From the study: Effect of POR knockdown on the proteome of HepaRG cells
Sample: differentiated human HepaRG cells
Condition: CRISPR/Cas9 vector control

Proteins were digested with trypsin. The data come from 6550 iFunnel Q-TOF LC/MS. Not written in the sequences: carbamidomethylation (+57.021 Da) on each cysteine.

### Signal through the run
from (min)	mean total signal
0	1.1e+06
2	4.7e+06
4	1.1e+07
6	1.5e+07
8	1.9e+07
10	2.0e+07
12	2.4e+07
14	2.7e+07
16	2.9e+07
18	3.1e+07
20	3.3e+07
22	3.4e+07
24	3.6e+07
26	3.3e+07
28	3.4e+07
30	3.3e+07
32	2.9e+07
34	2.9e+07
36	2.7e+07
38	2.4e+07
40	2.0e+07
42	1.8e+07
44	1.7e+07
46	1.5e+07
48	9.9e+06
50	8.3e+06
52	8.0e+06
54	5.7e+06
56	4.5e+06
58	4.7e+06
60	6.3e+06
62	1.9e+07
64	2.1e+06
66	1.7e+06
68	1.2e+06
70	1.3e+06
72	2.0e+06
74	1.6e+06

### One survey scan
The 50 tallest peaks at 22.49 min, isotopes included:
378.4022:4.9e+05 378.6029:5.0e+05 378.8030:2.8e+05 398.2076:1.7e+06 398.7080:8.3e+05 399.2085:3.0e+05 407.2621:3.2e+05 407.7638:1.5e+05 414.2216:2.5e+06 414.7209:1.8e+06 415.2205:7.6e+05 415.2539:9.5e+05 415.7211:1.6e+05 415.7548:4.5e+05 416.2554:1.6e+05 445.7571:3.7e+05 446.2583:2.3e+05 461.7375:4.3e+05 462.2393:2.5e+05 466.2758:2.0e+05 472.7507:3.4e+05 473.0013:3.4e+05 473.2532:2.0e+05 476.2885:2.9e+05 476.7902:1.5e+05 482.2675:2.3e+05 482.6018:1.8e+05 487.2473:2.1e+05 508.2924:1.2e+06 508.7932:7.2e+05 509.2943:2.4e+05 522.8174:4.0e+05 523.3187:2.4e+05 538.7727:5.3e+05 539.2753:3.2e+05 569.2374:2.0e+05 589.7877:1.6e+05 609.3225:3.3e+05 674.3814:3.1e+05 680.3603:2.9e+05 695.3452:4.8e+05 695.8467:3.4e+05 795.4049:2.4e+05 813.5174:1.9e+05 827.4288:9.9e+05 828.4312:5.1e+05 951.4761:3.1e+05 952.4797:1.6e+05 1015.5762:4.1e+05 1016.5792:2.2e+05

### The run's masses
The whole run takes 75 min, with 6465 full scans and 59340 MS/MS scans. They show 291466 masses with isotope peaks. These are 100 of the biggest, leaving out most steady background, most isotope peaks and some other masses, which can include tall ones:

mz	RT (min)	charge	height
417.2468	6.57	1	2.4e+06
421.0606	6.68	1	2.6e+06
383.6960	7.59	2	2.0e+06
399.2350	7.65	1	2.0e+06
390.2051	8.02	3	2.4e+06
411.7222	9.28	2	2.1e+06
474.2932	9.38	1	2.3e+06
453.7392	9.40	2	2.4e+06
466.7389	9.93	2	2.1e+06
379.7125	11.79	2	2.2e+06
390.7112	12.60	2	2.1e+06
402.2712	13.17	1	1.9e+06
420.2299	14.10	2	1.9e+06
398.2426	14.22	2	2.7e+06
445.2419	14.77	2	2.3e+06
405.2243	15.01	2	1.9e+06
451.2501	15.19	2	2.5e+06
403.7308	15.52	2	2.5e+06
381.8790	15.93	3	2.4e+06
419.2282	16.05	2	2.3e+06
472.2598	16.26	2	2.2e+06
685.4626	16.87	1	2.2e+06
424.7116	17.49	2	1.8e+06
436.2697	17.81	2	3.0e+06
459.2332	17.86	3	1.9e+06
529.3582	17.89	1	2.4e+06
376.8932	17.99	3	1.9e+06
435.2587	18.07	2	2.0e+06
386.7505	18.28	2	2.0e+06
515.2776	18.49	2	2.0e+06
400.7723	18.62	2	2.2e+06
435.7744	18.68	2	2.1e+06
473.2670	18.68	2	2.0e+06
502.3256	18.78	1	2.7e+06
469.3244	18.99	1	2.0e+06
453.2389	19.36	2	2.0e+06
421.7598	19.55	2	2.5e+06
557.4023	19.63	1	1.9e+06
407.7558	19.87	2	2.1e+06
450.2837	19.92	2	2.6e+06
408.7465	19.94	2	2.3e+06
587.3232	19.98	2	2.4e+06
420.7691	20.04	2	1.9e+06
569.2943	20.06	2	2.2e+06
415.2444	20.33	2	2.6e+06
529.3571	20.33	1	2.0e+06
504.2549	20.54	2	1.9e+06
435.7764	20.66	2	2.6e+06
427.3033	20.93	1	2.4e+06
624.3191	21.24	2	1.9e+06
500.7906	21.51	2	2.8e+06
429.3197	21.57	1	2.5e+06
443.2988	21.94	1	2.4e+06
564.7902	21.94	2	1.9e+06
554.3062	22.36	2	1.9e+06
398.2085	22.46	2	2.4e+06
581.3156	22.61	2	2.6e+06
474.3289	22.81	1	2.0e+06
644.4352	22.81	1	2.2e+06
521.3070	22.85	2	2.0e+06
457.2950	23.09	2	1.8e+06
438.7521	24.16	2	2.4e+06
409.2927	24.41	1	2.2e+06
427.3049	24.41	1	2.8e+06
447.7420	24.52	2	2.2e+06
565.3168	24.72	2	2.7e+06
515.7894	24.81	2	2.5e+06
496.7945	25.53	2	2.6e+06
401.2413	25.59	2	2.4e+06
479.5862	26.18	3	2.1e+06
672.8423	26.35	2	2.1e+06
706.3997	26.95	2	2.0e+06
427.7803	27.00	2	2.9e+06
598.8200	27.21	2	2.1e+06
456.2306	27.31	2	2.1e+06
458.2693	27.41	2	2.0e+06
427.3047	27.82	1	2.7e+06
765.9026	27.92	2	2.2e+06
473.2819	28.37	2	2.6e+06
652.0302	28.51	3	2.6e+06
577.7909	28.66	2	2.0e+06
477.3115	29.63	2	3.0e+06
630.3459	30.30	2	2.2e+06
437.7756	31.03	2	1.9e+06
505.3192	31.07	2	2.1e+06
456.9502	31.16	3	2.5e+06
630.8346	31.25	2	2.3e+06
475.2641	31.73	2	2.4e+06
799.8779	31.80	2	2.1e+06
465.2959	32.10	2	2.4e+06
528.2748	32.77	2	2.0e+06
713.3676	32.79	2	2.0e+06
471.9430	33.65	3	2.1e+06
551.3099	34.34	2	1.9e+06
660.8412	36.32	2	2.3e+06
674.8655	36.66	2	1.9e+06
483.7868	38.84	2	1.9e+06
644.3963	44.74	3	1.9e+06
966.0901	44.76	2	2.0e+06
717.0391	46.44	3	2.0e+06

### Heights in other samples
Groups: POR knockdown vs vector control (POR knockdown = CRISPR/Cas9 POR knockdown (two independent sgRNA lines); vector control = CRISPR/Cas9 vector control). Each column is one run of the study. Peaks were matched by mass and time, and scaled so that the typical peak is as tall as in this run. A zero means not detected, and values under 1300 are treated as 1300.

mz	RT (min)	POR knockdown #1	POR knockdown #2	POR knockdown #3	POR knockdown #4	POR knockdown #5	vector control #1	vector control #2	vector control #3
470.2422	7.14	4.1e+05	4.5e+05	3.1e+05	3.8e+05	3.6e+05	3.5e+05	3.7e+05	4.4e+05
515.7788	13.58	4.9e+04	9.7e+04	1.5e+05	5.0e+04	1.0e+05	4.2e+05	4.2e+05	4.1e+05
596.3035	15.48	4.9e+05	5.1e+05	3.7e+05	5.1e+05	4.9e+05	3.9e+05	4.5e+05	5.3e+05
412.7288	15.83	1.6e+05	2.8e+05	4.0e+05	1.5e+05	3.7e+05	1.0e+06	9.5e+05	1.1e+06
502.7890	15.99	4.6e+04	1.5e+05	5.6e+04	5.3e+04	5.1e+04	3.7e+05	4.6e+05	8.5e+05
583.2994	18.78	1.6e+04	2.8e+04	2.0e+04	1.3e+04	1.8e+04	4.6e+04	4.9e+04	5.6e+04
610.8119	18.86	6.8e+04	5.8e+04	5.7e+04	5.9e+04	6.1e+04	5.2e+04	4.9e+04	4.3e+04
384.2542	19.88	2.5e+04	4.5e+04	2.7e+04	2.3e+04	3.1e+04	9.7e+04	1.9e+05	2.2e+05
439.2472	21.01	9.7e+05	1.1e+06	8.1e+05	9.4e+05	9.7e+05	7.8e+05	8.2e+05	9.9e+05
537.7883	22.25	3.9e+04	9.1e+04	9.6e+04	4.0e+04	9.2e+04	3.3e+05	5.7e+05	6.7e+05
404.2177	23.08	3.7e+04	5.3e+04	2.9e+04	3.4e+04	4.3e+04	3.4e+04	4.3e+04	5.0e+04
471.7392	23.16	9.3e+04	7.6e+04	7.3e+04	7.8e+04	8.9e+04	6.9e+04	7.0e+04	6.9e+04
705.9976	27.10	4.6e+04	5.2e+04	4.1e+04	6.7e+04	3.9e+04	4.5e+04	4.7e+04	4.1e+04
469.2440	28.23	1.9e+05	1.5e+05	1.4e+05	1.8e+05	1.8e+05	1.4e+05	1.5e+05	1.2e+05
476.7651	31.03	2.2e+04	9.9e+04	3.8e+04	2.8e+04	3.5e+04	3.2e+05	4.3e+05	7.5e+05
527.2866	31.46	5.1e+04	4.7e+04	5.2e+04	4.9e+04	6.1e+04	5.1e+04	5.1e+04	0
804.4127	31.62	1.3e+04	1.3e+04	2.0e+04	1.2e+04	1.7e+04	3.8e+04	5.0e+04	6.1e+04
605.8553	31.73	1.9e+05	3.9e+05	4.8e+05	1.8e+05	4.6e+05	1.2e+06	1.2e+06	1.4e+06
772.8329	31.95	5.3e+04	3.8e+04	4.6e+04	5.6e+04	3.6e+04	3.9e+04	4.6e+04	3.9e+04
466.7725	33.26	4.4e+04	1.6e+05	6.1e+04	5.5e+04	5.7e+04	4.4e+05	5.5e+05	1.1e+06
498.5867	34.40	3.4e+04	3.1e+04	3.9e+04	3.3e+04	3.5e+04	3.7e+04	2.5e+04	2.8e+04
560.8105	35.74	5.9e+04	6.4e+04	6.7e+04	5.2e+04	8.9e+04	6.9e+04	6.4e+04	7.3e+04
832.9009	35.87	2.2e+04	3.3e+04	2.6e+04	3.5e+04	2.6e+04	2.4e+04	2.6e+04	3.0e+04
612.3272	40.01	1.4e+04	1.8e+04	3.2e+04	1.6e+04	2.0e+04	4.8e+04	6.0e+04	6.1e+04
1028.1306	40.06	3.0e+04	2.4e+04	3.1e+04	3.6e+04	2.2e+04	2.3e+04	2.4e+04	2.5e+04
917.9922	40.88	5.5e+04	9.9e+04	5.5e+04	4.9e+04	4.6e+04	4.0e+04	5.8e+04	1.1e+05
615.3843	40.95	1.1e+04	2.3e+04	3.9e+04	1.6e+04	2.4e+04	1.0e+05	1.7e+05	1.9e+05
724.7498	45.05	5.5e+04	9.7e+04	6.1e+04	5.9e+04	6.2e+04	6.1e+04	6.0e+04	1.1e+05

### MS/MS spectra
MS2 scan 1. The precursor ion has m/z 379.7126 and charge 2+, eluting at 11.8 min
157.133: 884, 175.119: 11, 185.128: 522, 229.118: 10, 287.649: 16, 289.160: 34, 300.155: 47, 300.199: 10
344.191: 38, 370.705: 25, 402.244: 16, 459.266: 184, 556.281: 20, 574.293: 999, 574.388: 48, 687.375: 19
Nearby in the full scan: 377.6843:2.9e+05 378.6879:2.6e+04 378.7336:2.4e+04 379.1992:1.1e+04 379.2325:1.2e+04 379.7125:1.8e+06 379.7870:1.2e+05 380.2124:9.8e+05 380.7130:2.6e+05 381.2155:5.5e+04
Peptide call: AIDGLNR, 99%
From: Aldo-keto reductase family 1 member C1 (AKR1C1, Q04828) (or a close relative)
Fragment assignments: y1+ = 175.119, y2+ = 289.160, y3+ = 402.244, y4+ = 459.266, y5+ = 574.293, y5++ = 287.649, y6+ = 687.375, y6++ = 344.191, b2+ = 185.128, b3+ = 300.155, y5-H2O+ = 556.281, a2+ = 157.133, precursor-H2O++ = 370.705, internal-ID = 229.118

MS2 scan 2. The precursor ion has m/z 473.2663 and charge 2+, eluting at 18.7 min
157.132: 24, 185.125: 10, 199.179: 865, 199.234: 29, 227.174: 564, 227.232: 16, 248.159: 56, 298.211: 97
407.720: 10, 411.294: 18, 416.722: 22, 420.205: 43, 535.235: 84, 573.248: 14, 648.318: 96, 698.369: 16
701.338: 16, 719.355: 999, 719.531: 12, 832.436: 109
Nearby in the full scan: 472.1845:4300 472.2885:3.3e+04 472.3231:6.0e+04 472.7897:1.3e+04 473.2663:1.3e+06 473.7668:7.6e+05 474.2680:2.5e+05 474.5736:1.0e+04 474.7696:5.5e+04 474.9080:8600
Peptide call: IIALDGDTK, 99%
From: Transketolase (TKT, P29401)
Fragment assignments: y2+ = 248.159, y4+ = 420.205, y5+ = 535.235, y6+ = 648.318, y7+ = 719.355, y8+ = 832.436, y8++ = 416.722, b2+ = 227.174, b3+ = 298.211, b4+ = 411.294, b7+ = 698.369, y7-H2O+ = 701.338, y8-H2O++ = 407.720, a2+ = 199.179

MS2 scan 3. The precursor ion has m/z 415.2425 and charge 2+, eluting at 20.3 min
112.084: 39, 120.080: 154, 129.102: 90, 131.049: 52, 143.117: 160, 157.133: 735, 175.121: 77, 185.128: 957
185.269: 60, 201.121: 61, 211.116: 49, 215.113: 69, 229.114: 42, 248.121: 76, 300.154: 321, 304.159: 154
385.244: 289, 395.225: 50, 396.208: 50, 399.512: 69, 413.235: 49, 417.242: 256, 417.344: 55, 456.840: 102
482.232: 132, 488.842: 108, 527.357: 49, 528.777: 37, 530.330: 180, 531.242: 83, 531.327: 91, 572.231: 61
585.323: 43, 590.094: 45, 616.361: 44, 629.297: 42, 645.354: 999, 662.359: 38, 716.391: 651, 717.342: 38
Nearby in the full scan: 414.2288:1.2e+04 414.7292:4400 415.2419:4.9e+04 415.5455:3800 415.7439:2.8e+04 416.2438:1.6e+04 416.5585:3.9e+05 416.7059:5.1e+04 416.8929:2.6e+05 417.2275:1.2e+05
Peptide call: LADLIER, 99%
From: Aldehyde dehydrogenase 1A1 (ALDH1A1, P00352) (or a close relative)
Fragment assignments: y1+ = 175.121, y2+ = 304.159, y3+ = 417.242, y4+ = 530.330, y5+ = 645.354, y6+ = 716.391, b2+ = 185.128, b3+ = 300.154, b4+ = 413.235, b4-H2O+ = 395.225, a2+ = 157.133, a4+ = 385.244

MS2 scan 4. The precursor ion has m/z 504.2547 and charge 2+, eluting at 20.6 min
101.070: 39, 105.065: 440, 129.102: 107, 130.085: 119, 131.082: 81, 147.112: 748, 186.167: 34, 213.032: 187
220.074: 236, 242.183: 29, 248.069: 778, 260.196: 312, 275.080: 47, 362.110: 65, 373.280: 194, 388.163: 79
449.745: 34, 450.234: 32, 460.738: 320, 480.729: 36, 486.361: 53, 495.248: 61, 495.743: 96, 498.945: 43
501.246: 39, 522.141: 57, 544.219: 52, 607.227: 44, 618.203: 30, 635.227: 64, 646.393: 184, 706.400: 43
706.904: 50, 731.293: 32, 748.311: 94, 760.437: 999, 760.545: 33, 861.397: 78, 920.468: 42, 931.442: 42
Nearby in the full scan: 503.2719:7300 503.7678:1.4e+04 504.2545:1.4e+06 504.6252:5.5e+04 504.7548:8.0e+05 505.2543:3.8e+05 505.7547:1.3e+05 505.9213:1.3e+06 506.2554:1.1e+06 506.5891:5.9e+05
Peptide call: SCNCLLLK, 99%
From: Alpha-enolase (ENO1, P06733)
Fragment assignments: y1+ = 147.112, y2+ = 260.196, y3+ = 373.280, y4+ = 486.361, y5+ = 646.393, y6+ = 760.437, y7+ = 920.468, y7++ = 460.738, b2+ = 248.069, b3+ = 362.110, b4+ = 522.141, b5+ = 635.227, b6+ = 748.311, b7+ = 861.397, y1-H2O+ = 129.102, y1-NH3+ = 130.085, b5-NH3+ = 618.203, b6-NH3+ = 731.293, a2+ = 220.074, a5+ = 607.227, precursor-H2O++ = 495.248, precursor-NH3++ = 495.743, internal-CN = 275.080, internal-NCL = 388.163, internal-NCLL = 501.246

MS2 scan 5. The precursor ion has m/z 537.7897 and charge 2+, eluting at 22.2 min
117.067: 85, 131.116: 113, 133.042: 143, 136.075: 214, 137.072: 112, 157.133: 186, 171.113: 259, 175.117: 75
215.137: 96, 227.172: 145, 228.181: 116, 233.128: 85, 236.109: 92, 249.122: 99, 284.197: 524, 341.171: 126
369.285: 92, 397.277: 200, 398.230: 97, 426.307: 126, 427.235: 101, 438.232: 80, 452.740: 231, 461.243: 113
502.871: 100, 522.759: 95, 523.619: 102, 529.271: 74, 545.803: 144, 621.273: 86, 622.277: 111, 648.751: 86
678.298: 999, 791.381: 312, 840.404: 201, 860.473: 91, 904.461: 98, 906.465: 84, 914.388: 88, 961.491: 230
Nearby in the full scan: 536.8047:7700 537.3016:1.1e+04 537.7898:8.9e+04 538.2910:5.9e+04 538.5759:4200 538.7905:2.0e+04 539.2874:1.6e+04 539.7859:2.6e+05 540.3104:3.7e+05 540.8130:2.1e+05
Peptide call: IGLLGCNATR, 99%
From: Alanine--glyoxylate aminotransferase (AGXT, P21549)
Fragment assignments: y1+ = 175.117, y4+ = 461.243, y5+ = 621.273, y6+ = 678.298, y7+ = 791.381, y8+ = 904.461, y8++ = 452.740, y9+ = 961.491, b2+ = 171.113, b3+ = 284.197, b4+ = 397.277, a4+ = 369.285, precursor-NH3++ = 529.271, Imm-C(cam) = 133.042

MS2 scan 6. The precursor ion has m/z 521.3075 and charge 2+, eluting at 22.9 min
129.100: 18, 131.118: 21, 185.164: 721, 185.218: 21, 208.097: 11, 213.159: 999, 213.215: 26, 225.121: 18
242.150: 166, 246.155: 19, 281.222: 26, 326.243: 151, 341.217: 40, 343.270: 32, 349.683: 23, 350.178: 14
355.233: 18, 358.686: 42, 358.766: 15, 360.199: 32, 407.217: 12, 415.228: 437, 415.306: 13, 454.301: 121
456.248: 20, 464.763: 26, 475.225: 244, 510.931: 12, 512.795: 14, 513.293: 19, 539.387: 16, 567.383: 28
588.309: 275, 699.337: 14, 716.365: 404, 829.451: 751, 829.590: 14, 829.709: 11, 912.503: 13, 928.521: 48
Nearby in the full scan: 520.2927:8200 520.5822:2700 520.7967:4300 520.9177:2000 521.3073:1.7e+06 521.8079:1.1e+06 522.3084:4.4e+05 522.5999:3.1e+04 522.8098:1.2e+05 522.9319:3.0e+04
Peptide call: IVLQIDNAR, 99%
From: Keratin, type I cytoskeletal 18 (KRT18, P05783) (or a close relative)
Fragment assignments: y2+ = 246.155, y3+ = 360.199, y4+ = 475.225, y5+ = 588.309, y6+ = 716.365, y6++ = 358.686, y7+ = 829.451, y7++ = 415.228, y8+ = 928.521, y8++ = 464.763, b2+ = 213.159, b3+ = 326.243, b4+ = 454.301, b5+ = 567.383, y6-NH3+ = 699.337, y6-H2O++ = 349.683, y6-NH3++ = 350.178, y8-NH3++ = 456.248, a2+ = 185.164, a5+ = 539.387, precursor-NH3++ = 512.795, internal-LQ = 242.150, internal-VLQ = 341.217, internal-LQI = 355.233

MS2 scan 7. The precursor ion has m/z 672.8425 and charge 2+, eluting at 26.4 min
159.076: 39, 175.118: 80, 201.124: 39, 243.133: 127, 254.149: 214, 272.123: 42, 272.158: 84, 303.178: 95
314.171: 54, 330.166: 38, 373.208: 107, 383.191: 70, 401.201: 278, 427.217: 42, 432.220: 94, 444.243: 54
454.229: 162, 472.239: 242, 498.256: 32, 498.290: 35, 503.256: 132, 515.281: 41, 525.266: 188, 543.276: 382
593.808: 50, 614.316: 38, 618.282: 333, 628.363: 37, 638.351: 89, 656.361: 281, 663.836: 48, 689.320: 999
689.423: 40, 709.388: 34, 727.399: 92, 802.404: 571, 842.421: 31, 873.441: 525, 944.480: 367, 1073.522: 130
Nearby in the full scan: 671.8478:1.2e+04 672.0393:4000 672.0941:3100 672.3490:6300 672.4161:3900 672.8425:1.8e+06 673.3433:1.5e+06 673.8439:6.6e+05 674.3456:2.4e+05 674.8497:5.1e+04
Peptide call: ASLEAAIADAEQR, 99%
From: Keratin, type II cytoskeletal 8 (KRT8, P05787) (or a close relative)
Fragment assignments: y1+ = 175.118, y2+ = 303.178, y3+ = 432.220, y4+ = 503.256, y5+ = 618.282, y6+ = 689.320, y7+ = 802.404, y8+ = 873.441, y9+ = 944.480, y10+ = 1073.522, y11++ = 593.808, b2+ = 159.076, b3+ = 272.158, b4+ = 401.201, b5+ = 472.239, b6+ = 543.276, b7+ = 656.361, b8+ = 727.399, b9+ = 842.421, b3-H2O+ = 254.149, b4-H2O+ = 383.191, b5-H2O+ = 454.229, b6-H2O+ = 525.266, b7-H2O+ = 638.351, b8-H2O+ = 709.388, a4+ = 373.208, a5+ = 444.243, a6+ = 515.281, a7+ = 628.363, precursor-H2O++ = 663.836, internal-SL = 201.124, internal-LE = 243.133, internal-EAA = 272.123, internal-LEA = 314.171, internal-SLE = 330.166

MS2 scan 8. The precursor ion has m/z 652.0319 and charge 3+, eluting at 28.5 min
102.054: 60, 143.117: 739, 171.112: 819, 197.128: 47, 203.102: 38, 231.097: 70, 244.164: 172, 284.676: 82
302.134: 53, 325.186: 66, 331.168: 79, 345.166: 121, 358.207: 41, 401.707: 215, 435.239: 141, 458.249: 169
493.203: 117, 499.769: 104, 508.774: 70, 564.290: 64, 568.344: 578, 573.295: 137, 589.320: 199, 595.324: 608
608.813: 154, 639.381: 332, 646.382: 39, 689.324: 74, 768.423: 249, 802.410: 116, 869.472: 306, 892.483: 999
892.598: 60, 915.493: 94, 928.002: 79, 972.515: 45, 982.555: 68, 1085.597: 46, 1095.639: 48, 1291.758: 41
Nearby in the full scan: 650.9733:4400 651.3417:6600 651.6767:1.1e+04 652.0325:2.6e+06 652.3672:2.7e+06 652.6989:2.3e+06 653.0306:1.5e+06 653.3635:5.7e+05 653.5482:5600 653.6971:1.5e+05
Peptide call: VAPEEHPVLLTEAPLNPK, 90%
From: Actin, cytoplasmic 2 (ACTG1, P63261) (or a close relative)
Fragment assignments: y2+ = 244.164, y3+ = 358.207, y5+ = 568.344, y5++ = 284.676, y6+ = 639.381, y7+ = 768.423, y8+ = 869.472, y8++ = 435.239, y9+ = 982.555, y10+ = 1095.639, y12+ = 1291.758, y12++ = 646.382, y16++ = 892.483, y16+++ = 595.324, y17++ = 928.002, b2+ = 171.112, b9+ = 972.515, b10+ = 1085.597, a2+ = 143.117, internal-PV = 197.128, internal-TE-CO = 203.102, internal-TE = 231.097, internal-TEA = 302.134, internal-PLN = 325.186, internal-PEEH = 493.203, internal-PEEHPV = 689.324, Imm-E = 102.054

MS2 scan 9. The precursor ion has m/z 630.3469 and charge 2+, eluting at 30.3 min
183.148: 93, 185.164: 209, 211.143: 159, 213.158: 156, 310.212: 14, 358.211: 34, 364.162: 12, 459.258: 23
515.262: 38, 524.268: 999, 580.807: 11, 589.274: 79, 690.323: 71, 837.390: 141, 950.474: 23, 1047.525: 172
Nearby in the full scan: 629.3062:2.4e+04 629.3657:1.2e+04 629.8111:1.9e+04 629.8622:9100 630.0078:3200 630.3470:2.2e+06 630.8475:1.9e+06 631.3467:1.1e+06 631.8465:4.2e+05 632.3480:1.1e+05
Peptide call: VIPLFTPQCGK, 99%
From: All-trans-retinol dehydrogenase [NAD(+)] ADH1B (ADH1B, P00325) (or a close relative)
Fragment assignments: y3+ = 364.162, y5+ = 589.274, y6+ = 690.323, y7+ = 837.390, y8+ = 950.474, y9+ = 1047.525, y9++ = 524.268, y10++ = 580.807, b2+ = 213.158, b3+ = 310.212, y9-H2O++ = 515.262, a2+ = 185.164, internal-IP-CO = 183.148, internal-IP = 211.143, internal-PLF = 358.211, internal-PLFT = 459.258

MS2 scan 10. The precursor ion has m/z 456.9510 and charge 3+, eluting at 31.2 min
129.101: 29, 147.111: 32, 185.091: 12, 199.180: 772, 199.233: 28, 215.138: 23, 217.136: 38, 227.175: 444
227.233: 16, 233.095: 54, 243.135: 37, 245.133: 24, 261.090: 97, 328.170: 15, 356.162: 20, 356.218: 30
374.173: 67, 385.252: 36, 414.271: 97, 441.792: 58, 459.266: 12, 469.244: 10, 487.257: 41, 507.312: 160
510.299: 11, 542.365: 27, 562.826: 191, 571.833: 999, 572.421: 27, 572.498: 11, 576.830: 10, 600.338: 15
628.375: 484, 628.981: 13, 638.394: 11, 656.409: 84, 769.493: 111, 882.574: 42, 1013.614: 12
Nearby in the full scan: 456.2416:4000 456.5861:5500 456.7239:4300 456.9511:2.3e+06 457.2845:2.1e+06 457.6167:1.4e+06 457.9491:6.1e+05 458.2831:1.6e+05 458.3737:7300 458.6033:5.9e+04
Peptide call: LLEMILNKPGLK, 90%
From: Aldo-keto reductase family 1 member C2 (AKR1C2, P52895)
Fragment assignments: y1+ = 147.111, y4+ = 414.271, y5+ = 542.365, y6+ = 656.409, y7+ = 769.493, y7++ = 385.252, y8+ = 882.574, y8++ = 441.792, y9+ = 1013.614, y9++ = 507.312, y10++ = 571.833, y11++ = 628.375, b2+ = 227.175, b3+ = 356.218, b4+ = 487.257, b5+ = 600.338, y1-H2O+ = 129.101, y10-H2O++ = 562.826, b4-H2O+ = 469.244, a2+ = 199.180, a4+ = 459.266, internal-LE-CO = 215.138, internal-MI-CO = 217.136, internal-EM-CO = 233.095, internal-LE = 243.135, internal-MI = 245.133, internal-EM = 261.090, internal-LEM-H2O = 356.162, internal-LEM = 374.173

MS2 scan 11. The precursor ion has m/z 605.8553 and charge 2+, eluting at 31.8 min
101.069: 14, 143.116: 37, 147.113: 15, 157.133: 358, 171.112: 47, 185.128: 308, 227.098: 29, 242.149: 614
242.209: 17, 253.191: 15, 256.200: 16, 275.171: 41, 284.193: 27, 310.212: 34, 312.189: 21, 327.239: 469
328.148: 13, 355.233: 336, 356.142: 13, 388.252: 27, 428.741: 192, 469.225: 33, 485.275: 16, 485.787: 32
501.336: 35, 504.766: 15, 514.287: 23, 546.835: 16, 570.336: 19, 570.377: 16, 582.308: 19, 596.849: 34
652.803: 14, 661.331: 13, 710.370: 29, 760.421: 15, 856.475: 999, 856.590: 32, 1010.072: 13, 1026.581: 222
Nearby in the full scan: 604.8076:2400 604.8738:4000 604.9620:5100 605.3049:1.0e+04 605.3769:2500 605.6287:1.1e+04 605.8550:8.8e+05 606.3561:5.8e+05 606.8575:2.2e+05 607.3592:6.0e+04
Peptide call: AIGLPEELIQK, 99%
From: Fatty acid-binding protein, liver (FABP1, P07148)
Fragment assignments: y1+ = 147.113, y2+ = 275.171, y3+ = 388.252, y4+ = 501.336, y7+ = 856.475, y7++ = 428.741, y9+ = 1026.581, y10++ = 570.336, b2+ = 185.128, b3+ = 242.149, b4+ = 355.233, b7+ = 710.370, a2+ = 157.133, a4+ = 327.239, precursor-H2O++ = 596.849, internal-IG-CO = 143.116, internal-IG = 171.112, internal-IGL = 284.193, internal-PEE = 356.142, internal-LPEE = 469.225, internal-PEELI = 582.308, Imm-Q = 101.069

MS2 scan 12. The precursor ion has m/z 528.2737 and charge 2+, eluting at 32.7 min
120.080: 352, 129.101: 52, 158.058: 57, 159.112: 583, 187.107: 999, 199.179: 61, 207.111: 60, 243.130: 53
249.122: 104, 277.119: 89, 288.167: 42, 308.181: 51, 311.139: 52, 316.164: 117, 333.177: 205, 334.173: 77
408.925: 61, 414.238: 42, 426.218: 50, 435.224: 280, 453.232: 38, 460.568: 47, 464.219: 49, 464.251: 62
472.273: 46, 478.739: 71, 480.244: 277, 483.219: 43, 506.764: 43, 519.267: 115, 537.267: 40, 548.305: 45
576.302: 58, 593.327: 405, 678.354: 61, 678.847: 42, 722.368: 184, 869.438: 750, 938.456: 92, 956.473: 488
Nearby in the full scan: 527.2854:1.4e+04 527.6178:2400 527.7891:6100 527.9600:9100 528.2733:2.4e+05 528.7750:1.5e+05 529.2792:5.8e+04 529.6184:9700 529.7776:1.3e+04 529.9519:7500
Peptide call: VSFELFADK, 99%
From: Peptidyl-prolyl cis-trans isomerase A (PPIA, P62937)
Fragment assignments: y3+ = 333.177, y4+ = 480.244, y5+ = 593.327, y6+ = 722.368, y7+ = 869.438, y7++ = 435.224, y8+ = 956.473, y8++ = 478.739, b2+ = 187.107, b3+ = 334.173, b5+ = 576.302, y1-H2O+ = 129.101, y7-H2O++ = 426.218, y8-H2O+ = 938.456, b3-H2O+ = 316.164, a2+ = 159.112, a5+ = 548.305, precursor-H2O++ = 519.267, internal-FE-CO = 249.122, internal-FE = 277.119, internal-FELF = 537.267, Imm-F = 120.080

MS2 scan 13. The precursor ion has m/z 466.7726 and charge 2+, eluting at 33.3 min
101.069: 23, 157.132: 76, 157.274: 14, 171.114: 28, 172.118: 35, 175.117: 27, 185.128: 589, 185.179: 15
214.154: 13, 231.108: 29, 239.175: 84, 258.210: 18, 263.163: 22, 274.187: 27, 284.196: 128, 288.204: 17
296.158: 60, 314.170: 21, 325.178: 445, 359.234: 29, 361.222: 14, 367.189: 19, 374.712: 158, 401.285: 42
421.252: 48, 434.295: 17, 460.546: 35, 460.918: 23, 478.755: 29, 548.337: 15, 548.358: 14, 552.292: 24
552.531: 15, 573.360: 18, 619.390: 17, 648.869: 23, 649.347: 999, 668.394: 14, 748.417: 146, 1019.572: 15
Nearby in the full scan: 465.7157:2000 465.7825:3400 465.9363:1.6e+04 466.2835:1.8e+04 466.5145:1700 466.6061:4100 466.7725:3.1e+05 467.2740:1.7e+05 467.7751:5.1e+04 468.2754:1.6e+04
Peptide call: ALVPMFVR, 99%
From: NADPH--cytochrome P450 reductase (POR, P16435)
Fragment assignments: y1+ = 175.117, y2+ = 274.187, y3+ = 421.252, y4+ = 552.292, y5+ = 649.347, y5++ = 325.178, y6+ = 748.417, y6++ = 374.712, b2+ = 185.128, b3+ = 284.196, a2+ = 157.132

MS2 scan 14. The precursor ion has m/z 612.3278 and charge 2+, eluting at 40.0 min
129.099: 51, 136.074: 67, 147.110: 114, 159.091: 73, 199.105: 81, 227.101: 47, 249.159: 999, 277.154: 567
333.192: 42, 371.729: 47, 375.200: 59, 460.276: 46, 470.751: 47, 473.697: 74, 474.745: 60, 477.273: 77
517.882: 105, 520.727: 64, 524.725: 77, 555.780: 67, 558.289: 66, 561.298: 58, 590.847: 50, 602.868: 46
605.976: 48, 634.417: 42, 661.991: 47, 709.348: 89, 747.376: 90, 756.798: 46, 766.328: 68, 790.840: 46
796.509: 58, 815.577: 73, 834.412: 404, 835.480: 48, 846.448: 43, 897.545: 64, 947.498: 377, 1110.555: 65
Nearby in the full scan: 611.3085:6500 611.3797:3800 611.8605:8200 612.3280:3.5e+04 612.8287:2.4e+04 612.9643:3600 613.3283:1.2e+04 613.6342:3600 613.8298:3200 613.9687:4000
Peptide call: LYLSWVEWK, 99%
From: Perilipin-2 (PLIN2, Q99541)
Fragment assignments: y1+ = 147.110, y2+ = 333.192, y4+ = 561.298, y5+ = 747.376, y6+ = 834.412, y7+ = 947.498, y8+ = 1110.555, y8++ = 555.780, b2+ = 277.154, b4+ = 477.273, a2+ = 249.159, Imm-Y = 136.074, Imm-W = 159.091

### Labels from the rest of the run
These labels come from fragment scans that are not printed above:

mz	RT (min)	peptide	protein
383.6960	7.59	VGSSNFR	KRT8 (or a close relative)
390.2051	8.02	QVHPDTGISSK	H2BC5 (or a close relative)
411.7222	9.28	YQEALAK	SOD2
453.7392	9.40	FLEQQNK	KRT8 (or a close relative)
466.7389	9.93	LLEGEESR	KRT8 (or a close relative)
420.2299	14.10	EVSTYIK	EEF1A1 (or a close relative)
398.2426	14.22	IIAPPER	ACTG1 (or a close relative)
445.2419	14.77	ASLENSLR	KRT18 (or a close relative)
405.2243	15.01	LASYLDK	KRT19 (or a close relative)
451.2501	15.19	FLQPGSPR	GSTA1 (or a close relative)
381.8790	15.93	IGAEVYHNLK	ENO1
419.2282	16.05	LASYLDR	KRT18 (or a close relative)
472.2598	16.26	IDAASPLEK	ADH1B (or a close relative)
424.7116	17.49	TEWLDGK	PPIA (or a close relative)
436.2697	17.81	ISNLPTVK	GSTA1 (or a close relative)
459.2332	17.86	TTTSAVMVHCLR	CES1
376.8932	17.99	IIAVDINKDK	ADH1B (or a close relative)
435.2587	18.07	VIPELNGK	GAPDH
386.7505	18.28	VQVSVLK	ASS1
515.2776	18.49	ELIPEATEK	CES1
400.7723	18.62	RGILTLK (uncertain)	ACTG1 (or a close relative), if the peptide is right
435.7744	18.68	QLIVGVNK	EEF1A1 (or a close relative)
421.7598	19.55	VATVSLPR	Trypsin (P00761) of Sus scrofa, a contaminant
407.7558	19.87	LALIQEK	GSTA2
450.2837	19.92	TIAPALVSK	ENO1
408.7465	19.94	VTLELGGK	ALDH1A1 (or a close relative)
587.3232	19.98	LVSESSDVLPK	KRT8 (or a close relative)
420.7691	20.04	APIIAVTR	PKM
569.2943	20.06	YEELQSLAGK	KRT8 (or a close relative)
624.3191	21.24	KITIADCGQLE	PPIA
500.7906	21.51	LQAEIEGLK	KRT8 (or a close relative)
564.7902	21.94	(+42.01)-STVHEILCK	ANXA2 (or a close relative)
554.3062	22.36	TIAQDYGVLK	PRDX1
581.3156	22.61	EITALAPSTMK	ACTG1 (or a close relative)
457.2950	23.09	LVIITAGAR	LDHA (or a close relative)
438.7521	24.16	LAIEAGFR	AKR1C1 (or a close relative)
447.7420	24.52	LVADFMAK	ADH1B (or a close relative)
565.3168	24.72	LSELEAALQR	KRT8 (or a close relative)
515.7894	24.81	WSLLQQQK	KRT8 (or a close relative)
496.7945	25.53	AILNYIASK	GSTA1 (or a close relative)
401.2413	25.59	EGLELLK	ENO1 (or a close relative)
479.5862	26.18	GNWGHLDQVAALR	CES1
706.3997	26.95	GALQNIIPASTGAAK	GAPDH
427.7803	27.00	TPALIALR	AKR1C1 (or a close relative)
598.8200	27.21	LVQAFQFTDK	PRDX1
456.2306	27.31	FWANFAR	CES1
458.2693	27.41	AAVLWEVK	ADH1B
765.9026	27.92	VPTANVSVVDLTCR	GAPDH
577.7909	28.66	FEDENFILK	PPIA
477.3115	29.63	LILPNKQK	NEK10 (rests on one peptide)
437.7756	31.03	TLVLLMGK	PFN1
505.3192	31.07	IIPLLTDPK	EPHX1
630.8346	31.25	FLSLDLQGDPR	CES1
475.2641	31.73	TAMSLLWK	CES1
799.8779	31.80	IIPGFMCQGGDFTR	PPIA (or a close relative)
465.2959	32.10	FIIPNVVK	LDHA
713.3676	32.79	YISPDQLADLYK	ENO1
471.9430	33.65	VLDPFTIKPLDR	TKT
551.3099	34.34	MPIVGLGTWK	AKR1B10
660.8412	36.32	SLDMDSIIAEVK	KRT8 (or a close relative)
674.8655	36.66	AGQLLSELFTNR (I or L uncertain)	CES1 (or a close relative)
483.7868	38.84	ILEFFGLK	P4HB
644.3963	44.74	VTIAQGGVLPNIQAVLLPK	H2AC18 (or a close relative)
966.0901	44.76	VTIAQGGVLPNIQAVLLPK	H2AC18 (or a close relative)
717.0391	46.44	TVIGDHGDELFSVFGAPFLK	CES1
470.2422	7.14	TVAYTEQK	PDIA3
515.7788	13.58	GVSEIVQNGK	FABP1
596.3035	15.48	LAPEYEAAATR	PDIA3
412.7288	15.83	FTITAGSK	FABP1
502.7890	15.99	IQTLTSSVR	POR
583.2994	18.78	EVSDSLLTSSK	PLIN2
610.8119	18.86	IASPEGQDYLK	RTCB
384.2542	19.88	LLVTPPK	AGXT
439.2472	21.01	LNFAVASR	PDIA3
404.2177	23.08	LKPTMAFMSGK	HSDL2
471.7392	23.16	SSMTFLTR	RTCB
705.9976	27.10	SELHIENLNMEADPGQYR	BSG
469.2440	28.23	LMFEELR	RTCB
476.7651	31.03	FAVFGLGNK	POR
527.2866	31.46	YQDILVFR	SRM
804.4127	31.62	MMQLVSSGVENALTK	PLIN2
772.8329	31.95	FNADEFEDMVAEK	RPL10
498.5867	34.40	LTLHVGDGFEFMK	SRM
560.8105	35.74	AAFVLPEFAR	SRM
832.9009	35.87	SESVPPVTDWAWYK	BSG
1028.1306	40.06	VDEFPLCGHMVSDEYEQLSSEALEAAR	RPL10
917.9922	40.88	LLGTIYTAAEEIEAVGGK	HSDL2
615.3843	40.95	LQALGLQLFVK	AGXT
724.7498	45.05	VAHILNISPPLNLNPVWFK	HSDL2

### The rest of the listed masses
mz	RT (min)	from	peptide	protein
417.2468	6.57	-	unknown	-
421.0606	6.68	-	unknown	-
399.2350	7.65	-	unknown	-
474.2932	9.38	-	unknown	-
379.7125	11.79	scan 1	AIDGLNR	AKR1C1 (or a close relative)
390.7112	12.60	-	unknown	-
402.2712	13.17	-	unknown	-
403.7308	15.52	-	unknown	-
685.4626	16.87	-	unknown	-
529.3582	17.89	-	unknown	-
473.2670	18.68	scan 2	IIALDGDTK	TKT
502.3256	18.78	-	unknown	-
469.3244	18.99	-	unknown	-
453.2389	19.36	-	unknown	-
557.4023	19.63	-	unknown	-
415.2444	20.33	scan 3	LADLIER	ALDH1A1 (or a close relative)
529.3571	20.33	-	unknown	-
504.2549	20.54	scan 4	SCNCLLLK	ENO1
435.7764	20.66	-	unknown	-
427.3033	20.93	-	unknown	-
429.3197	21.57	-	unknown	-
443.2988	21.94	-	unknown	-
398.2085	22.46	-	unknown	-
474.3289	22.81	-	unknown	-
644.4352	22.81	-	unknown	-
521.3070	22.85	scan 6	IVLQIDNAR	KRT18 (or a close relative)
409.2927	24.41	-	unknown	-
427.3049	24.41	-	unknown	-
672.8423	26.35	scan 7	ASLEAAIADAEQR	KRT8 (or a close relative)
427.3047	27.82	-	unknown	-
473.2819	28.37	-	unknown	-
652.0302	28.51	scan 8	VAPEEHPVLLTEAPLNPK	ACTG1 (or a close relative)
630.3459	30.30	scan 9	VIPLFTPQCGK	ADH1B (or a close relative)
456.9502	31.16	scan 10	LLEMILNKPGLK	AKR1C2
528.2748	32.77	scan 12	VSFELFADK	PPIA
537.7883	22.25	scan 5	IGLLGCNATR	AGXT
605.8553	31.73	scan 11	AIGLPEELIQK	FABP1
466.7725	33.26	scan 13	ALVPMFVR	POR
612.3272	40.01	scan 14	LYLSWVEWK	PLIN2

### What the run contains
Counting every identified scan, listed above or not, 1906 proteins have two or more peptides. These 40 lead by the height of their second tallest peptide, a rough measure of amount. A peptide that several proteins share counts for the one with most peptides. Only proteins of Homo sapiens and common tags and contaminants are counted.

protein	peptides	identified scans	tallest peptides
Keratin, type II cytoskeletal 8 (KRT8, P05787)	52	168	2.8e+06 2.7e+06 2.5e+06
Actin, cytoplasmic 2 (ACTG1, P63261)	40	148	2.7e+06 2.7e+06 2.6e+06
Histone H2A type 2-A (H2AC18, Q6FI13) (or a close relative)	11	38	2.8e+06 2.7e+06 2.0e+06
Elongation factor 1-alpha 1 (EEF1A1, P68104) (or a close relative)	31	113	2.8e+06 2.6e+06 2.2e+06
Glutathione S-transferase A1 (GSTA1, P08263)	24	63	3.0e+06 2.6e+06 2.5e+06
Aldo-keto reductase family 1 member C1 (AKR1C1, Q04828)	48	159	2.9e+06 2.4e+06 2.2e+06
Alpha-enolase (ENO1, P06733)	44	151	2.6e+06 2.4e+06 2.4e+06
Histone H2B type 1-D (H2BC5, P58876) (or a close relative)	13	48	2.8e+06 2.4e+06 2.0e+06
Liver carboxylesterase 1 (CES1, P23141)	68	281	2.4e+06 2.3e+06 2.1e+06
Aldehyde dehydrogenase 1A1 (ALDH1A1, P00352)	46	151	2.6e+06 2.3e+06 1.6e+06
Keratin, type I cytoskeletal 18 (KRT18, P05783)	37	120	2.3e+06 2.3e+06 2.0e+06
Glyceraldehyde-3-phosphate dehydrogenase (GAPDH, P04406)	45	143	2.3e+06 2.2e+06 2.0e+06
All-trans-retinol dehydrogenase [NAD(+)] ADH1B (ADH1B, P00325)	43	124	2.3e+06 2.2e+06 2.2e+06
Transketolase (TKT, P29401)	54	137	2.1e+06 2.0e+06 1.7e+06
Peptidyl-prolyl cis-trans isomerase A (PPIA, P62937)	23	93	2.1e+06 2.0e+06 2.0e+06
Tubulin beta chain (TUBB, P07437)	35	150	1.9e+06 1.9e+06 1.4e+06
Aldo-keto reductase family 1 member B10 (AKR1B10, O60218)	32	79	1.9e+06 1.9e+06 1.6e+06
Peroxiredoxin-1 (PRDX1, Q06830)	19	58	2.1e+06 1.9e+06 1.8e+06
Keratin, type I cytoskeletal 19 (KRT19, P08727)	37	103	1.9e+06 1.8e+06 1.8e+06
L-lactate dehydrogenase A chain (LDHA, P00338)	32	92	2.4e+06 1.8e+06 1.4e+06
Epoxide hydrolase 1 (EPHX1, P07099)	32	85	2.1e+06 1.8e+06 1.6e+06
Superoxide dismutase [Mn], mitochondrial (SOD2, P04179)	27	84	2.1e+06 1.8e+06 1.4e+06
14-3-3 protein gamma (YWHAG, P61981)	20	45	2.3e+06 1.8e+06 1.4e+06
ATP synthase F(1) complex subunit beta, mitochondrial (ATP5F1B, P06576)	31	124	1.8e+06 1.7e+06 1.3e+06
Neuroblast differentiation-associated protein AHNAK (AHNAK, Q09666)	229	366	1.6e+06 1.6e+06 1.0e+06
60 kDa heat shock protein, mitochondrial (HSPD1, P10809)	34	92	1.6e+06 1.6e+06 1.4e+06
ATP synthase F(1) complex subunit alpha, mitochondrial (ATP5F1A, P25705)	36	83	1.7e+06 1.6e+06 1.5e+06
Peroxiredoxin-6 (PRDX6, P30041)	22	75	1.8e+06 1.6e+06 1.6e+06
Prosaposin (PSAP, P07602)	21	56	1.8e+06 1.6e+06 8.8e+05
Aldo-keto reductase family 1 member C2 (AKR1C2, P52895)	5	29	2.5e+06 1.6e+06 9.5e+05
Argininosuccinate synthase (ASS1, P00966)	30	82	2.0e+06 1.5e+06 1.4e+06
Trypsin (P00761, Sus scrofa), a common contaminant	5	23	2.5e+06 1.5e+06 1.0e+06
Protein disulfide-isomerase (P4HB, P07237)	42	116	1.9e+06 1.4e+06 1.2e+06
Prelamin-A/C (LMNA, P02545)	50	102	1.4e+06 1.4e+06 1.1e+06
Isocitrate dehydrogenase [NADP] cytoplasmic (IDH1, O75874)	27	65	1.5e+06 1.4e+06 1.3e+06
Hemoglobin fetal subunit beta (P02081, Bos taurus), a common contaminant	17	52	1.5e+06 1.4e+06 1.2e+06
Pyruvate kinase PKM (PKM, P14618)	48	124	1.9e+06 1.3e+06 1.3e+06
Heat shock protein HSP 90-alpha (HSP90AA1, P07900)	45	107	1.6e+06 1.3e+06 9.9e+05
Tubulin alpha-1B chain (TUBA1B, P68363) (or a close relative)	30	101	1.4e+06 1.3e+06 1.3e+06
Prostaglandin reductase 1 (PTGR1, Q14914)	24	64	1.4e+06 1.3e+06 5.0e+05

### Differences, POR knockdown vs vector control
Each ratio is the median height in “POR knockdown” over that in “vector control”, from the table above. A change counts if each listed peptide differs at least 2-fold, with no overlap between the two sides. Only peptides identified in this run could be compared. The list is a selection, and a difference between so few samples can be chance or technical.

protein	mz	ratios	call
Large ribosomal subunit protein uL16 (RPL10, P27635)	772.8329, 1028.1306	1.2, 1.2	no clear difference
RNA-splicing ligase RtcB homolog (RTCB, Q9Y3I0)	469.2440, 471.7392, 610.8119	1.3, 1.1, 1.2	no clear difference
Protein disulfide-isomerase A3 (PDIA3, P30101)	439.2472, 596.3035, 470.2422	1.2, 1.1, 1	no clear difference
Basigin (BSG, P35613)	705.9976, 832.9009	1, 1	no clear difference
Spermidine synthase (SRM, P19623)	560.8105, 527.2866, 498.5867	0.93, 1, 1.2	no clear difference
Hydroxysteroid dehydrogenase-like protein 2 (HSDL2, Q6YN16)	724.7498, 917.9922, 404.2177	1, 0.95, 0.86	no clear difference
Perilipin-2 (PLIN2, Q99541)	612.3272, 583.2994, 804.4127	0.3, 0.37, 0.26	down in POR knockdown
Fatty acid-binding protein, liver (FABP1, P07148)	605.8553, 412.7288, 515.7788	0.33, 0.28, 0.23	down in POR knockdown
Alanine--glyoxylate aminotransferase (AGXT, P21549)	537.7883, 615.3843, 384.2542	0.16, 0.14, 0.14	down in POR knockdown
NADPH--cytochrome P450 reductase (POR, P16435)	466.7725, 502.7890, 476.7651	0.1, 0.12, 0.081	down in POR knockdown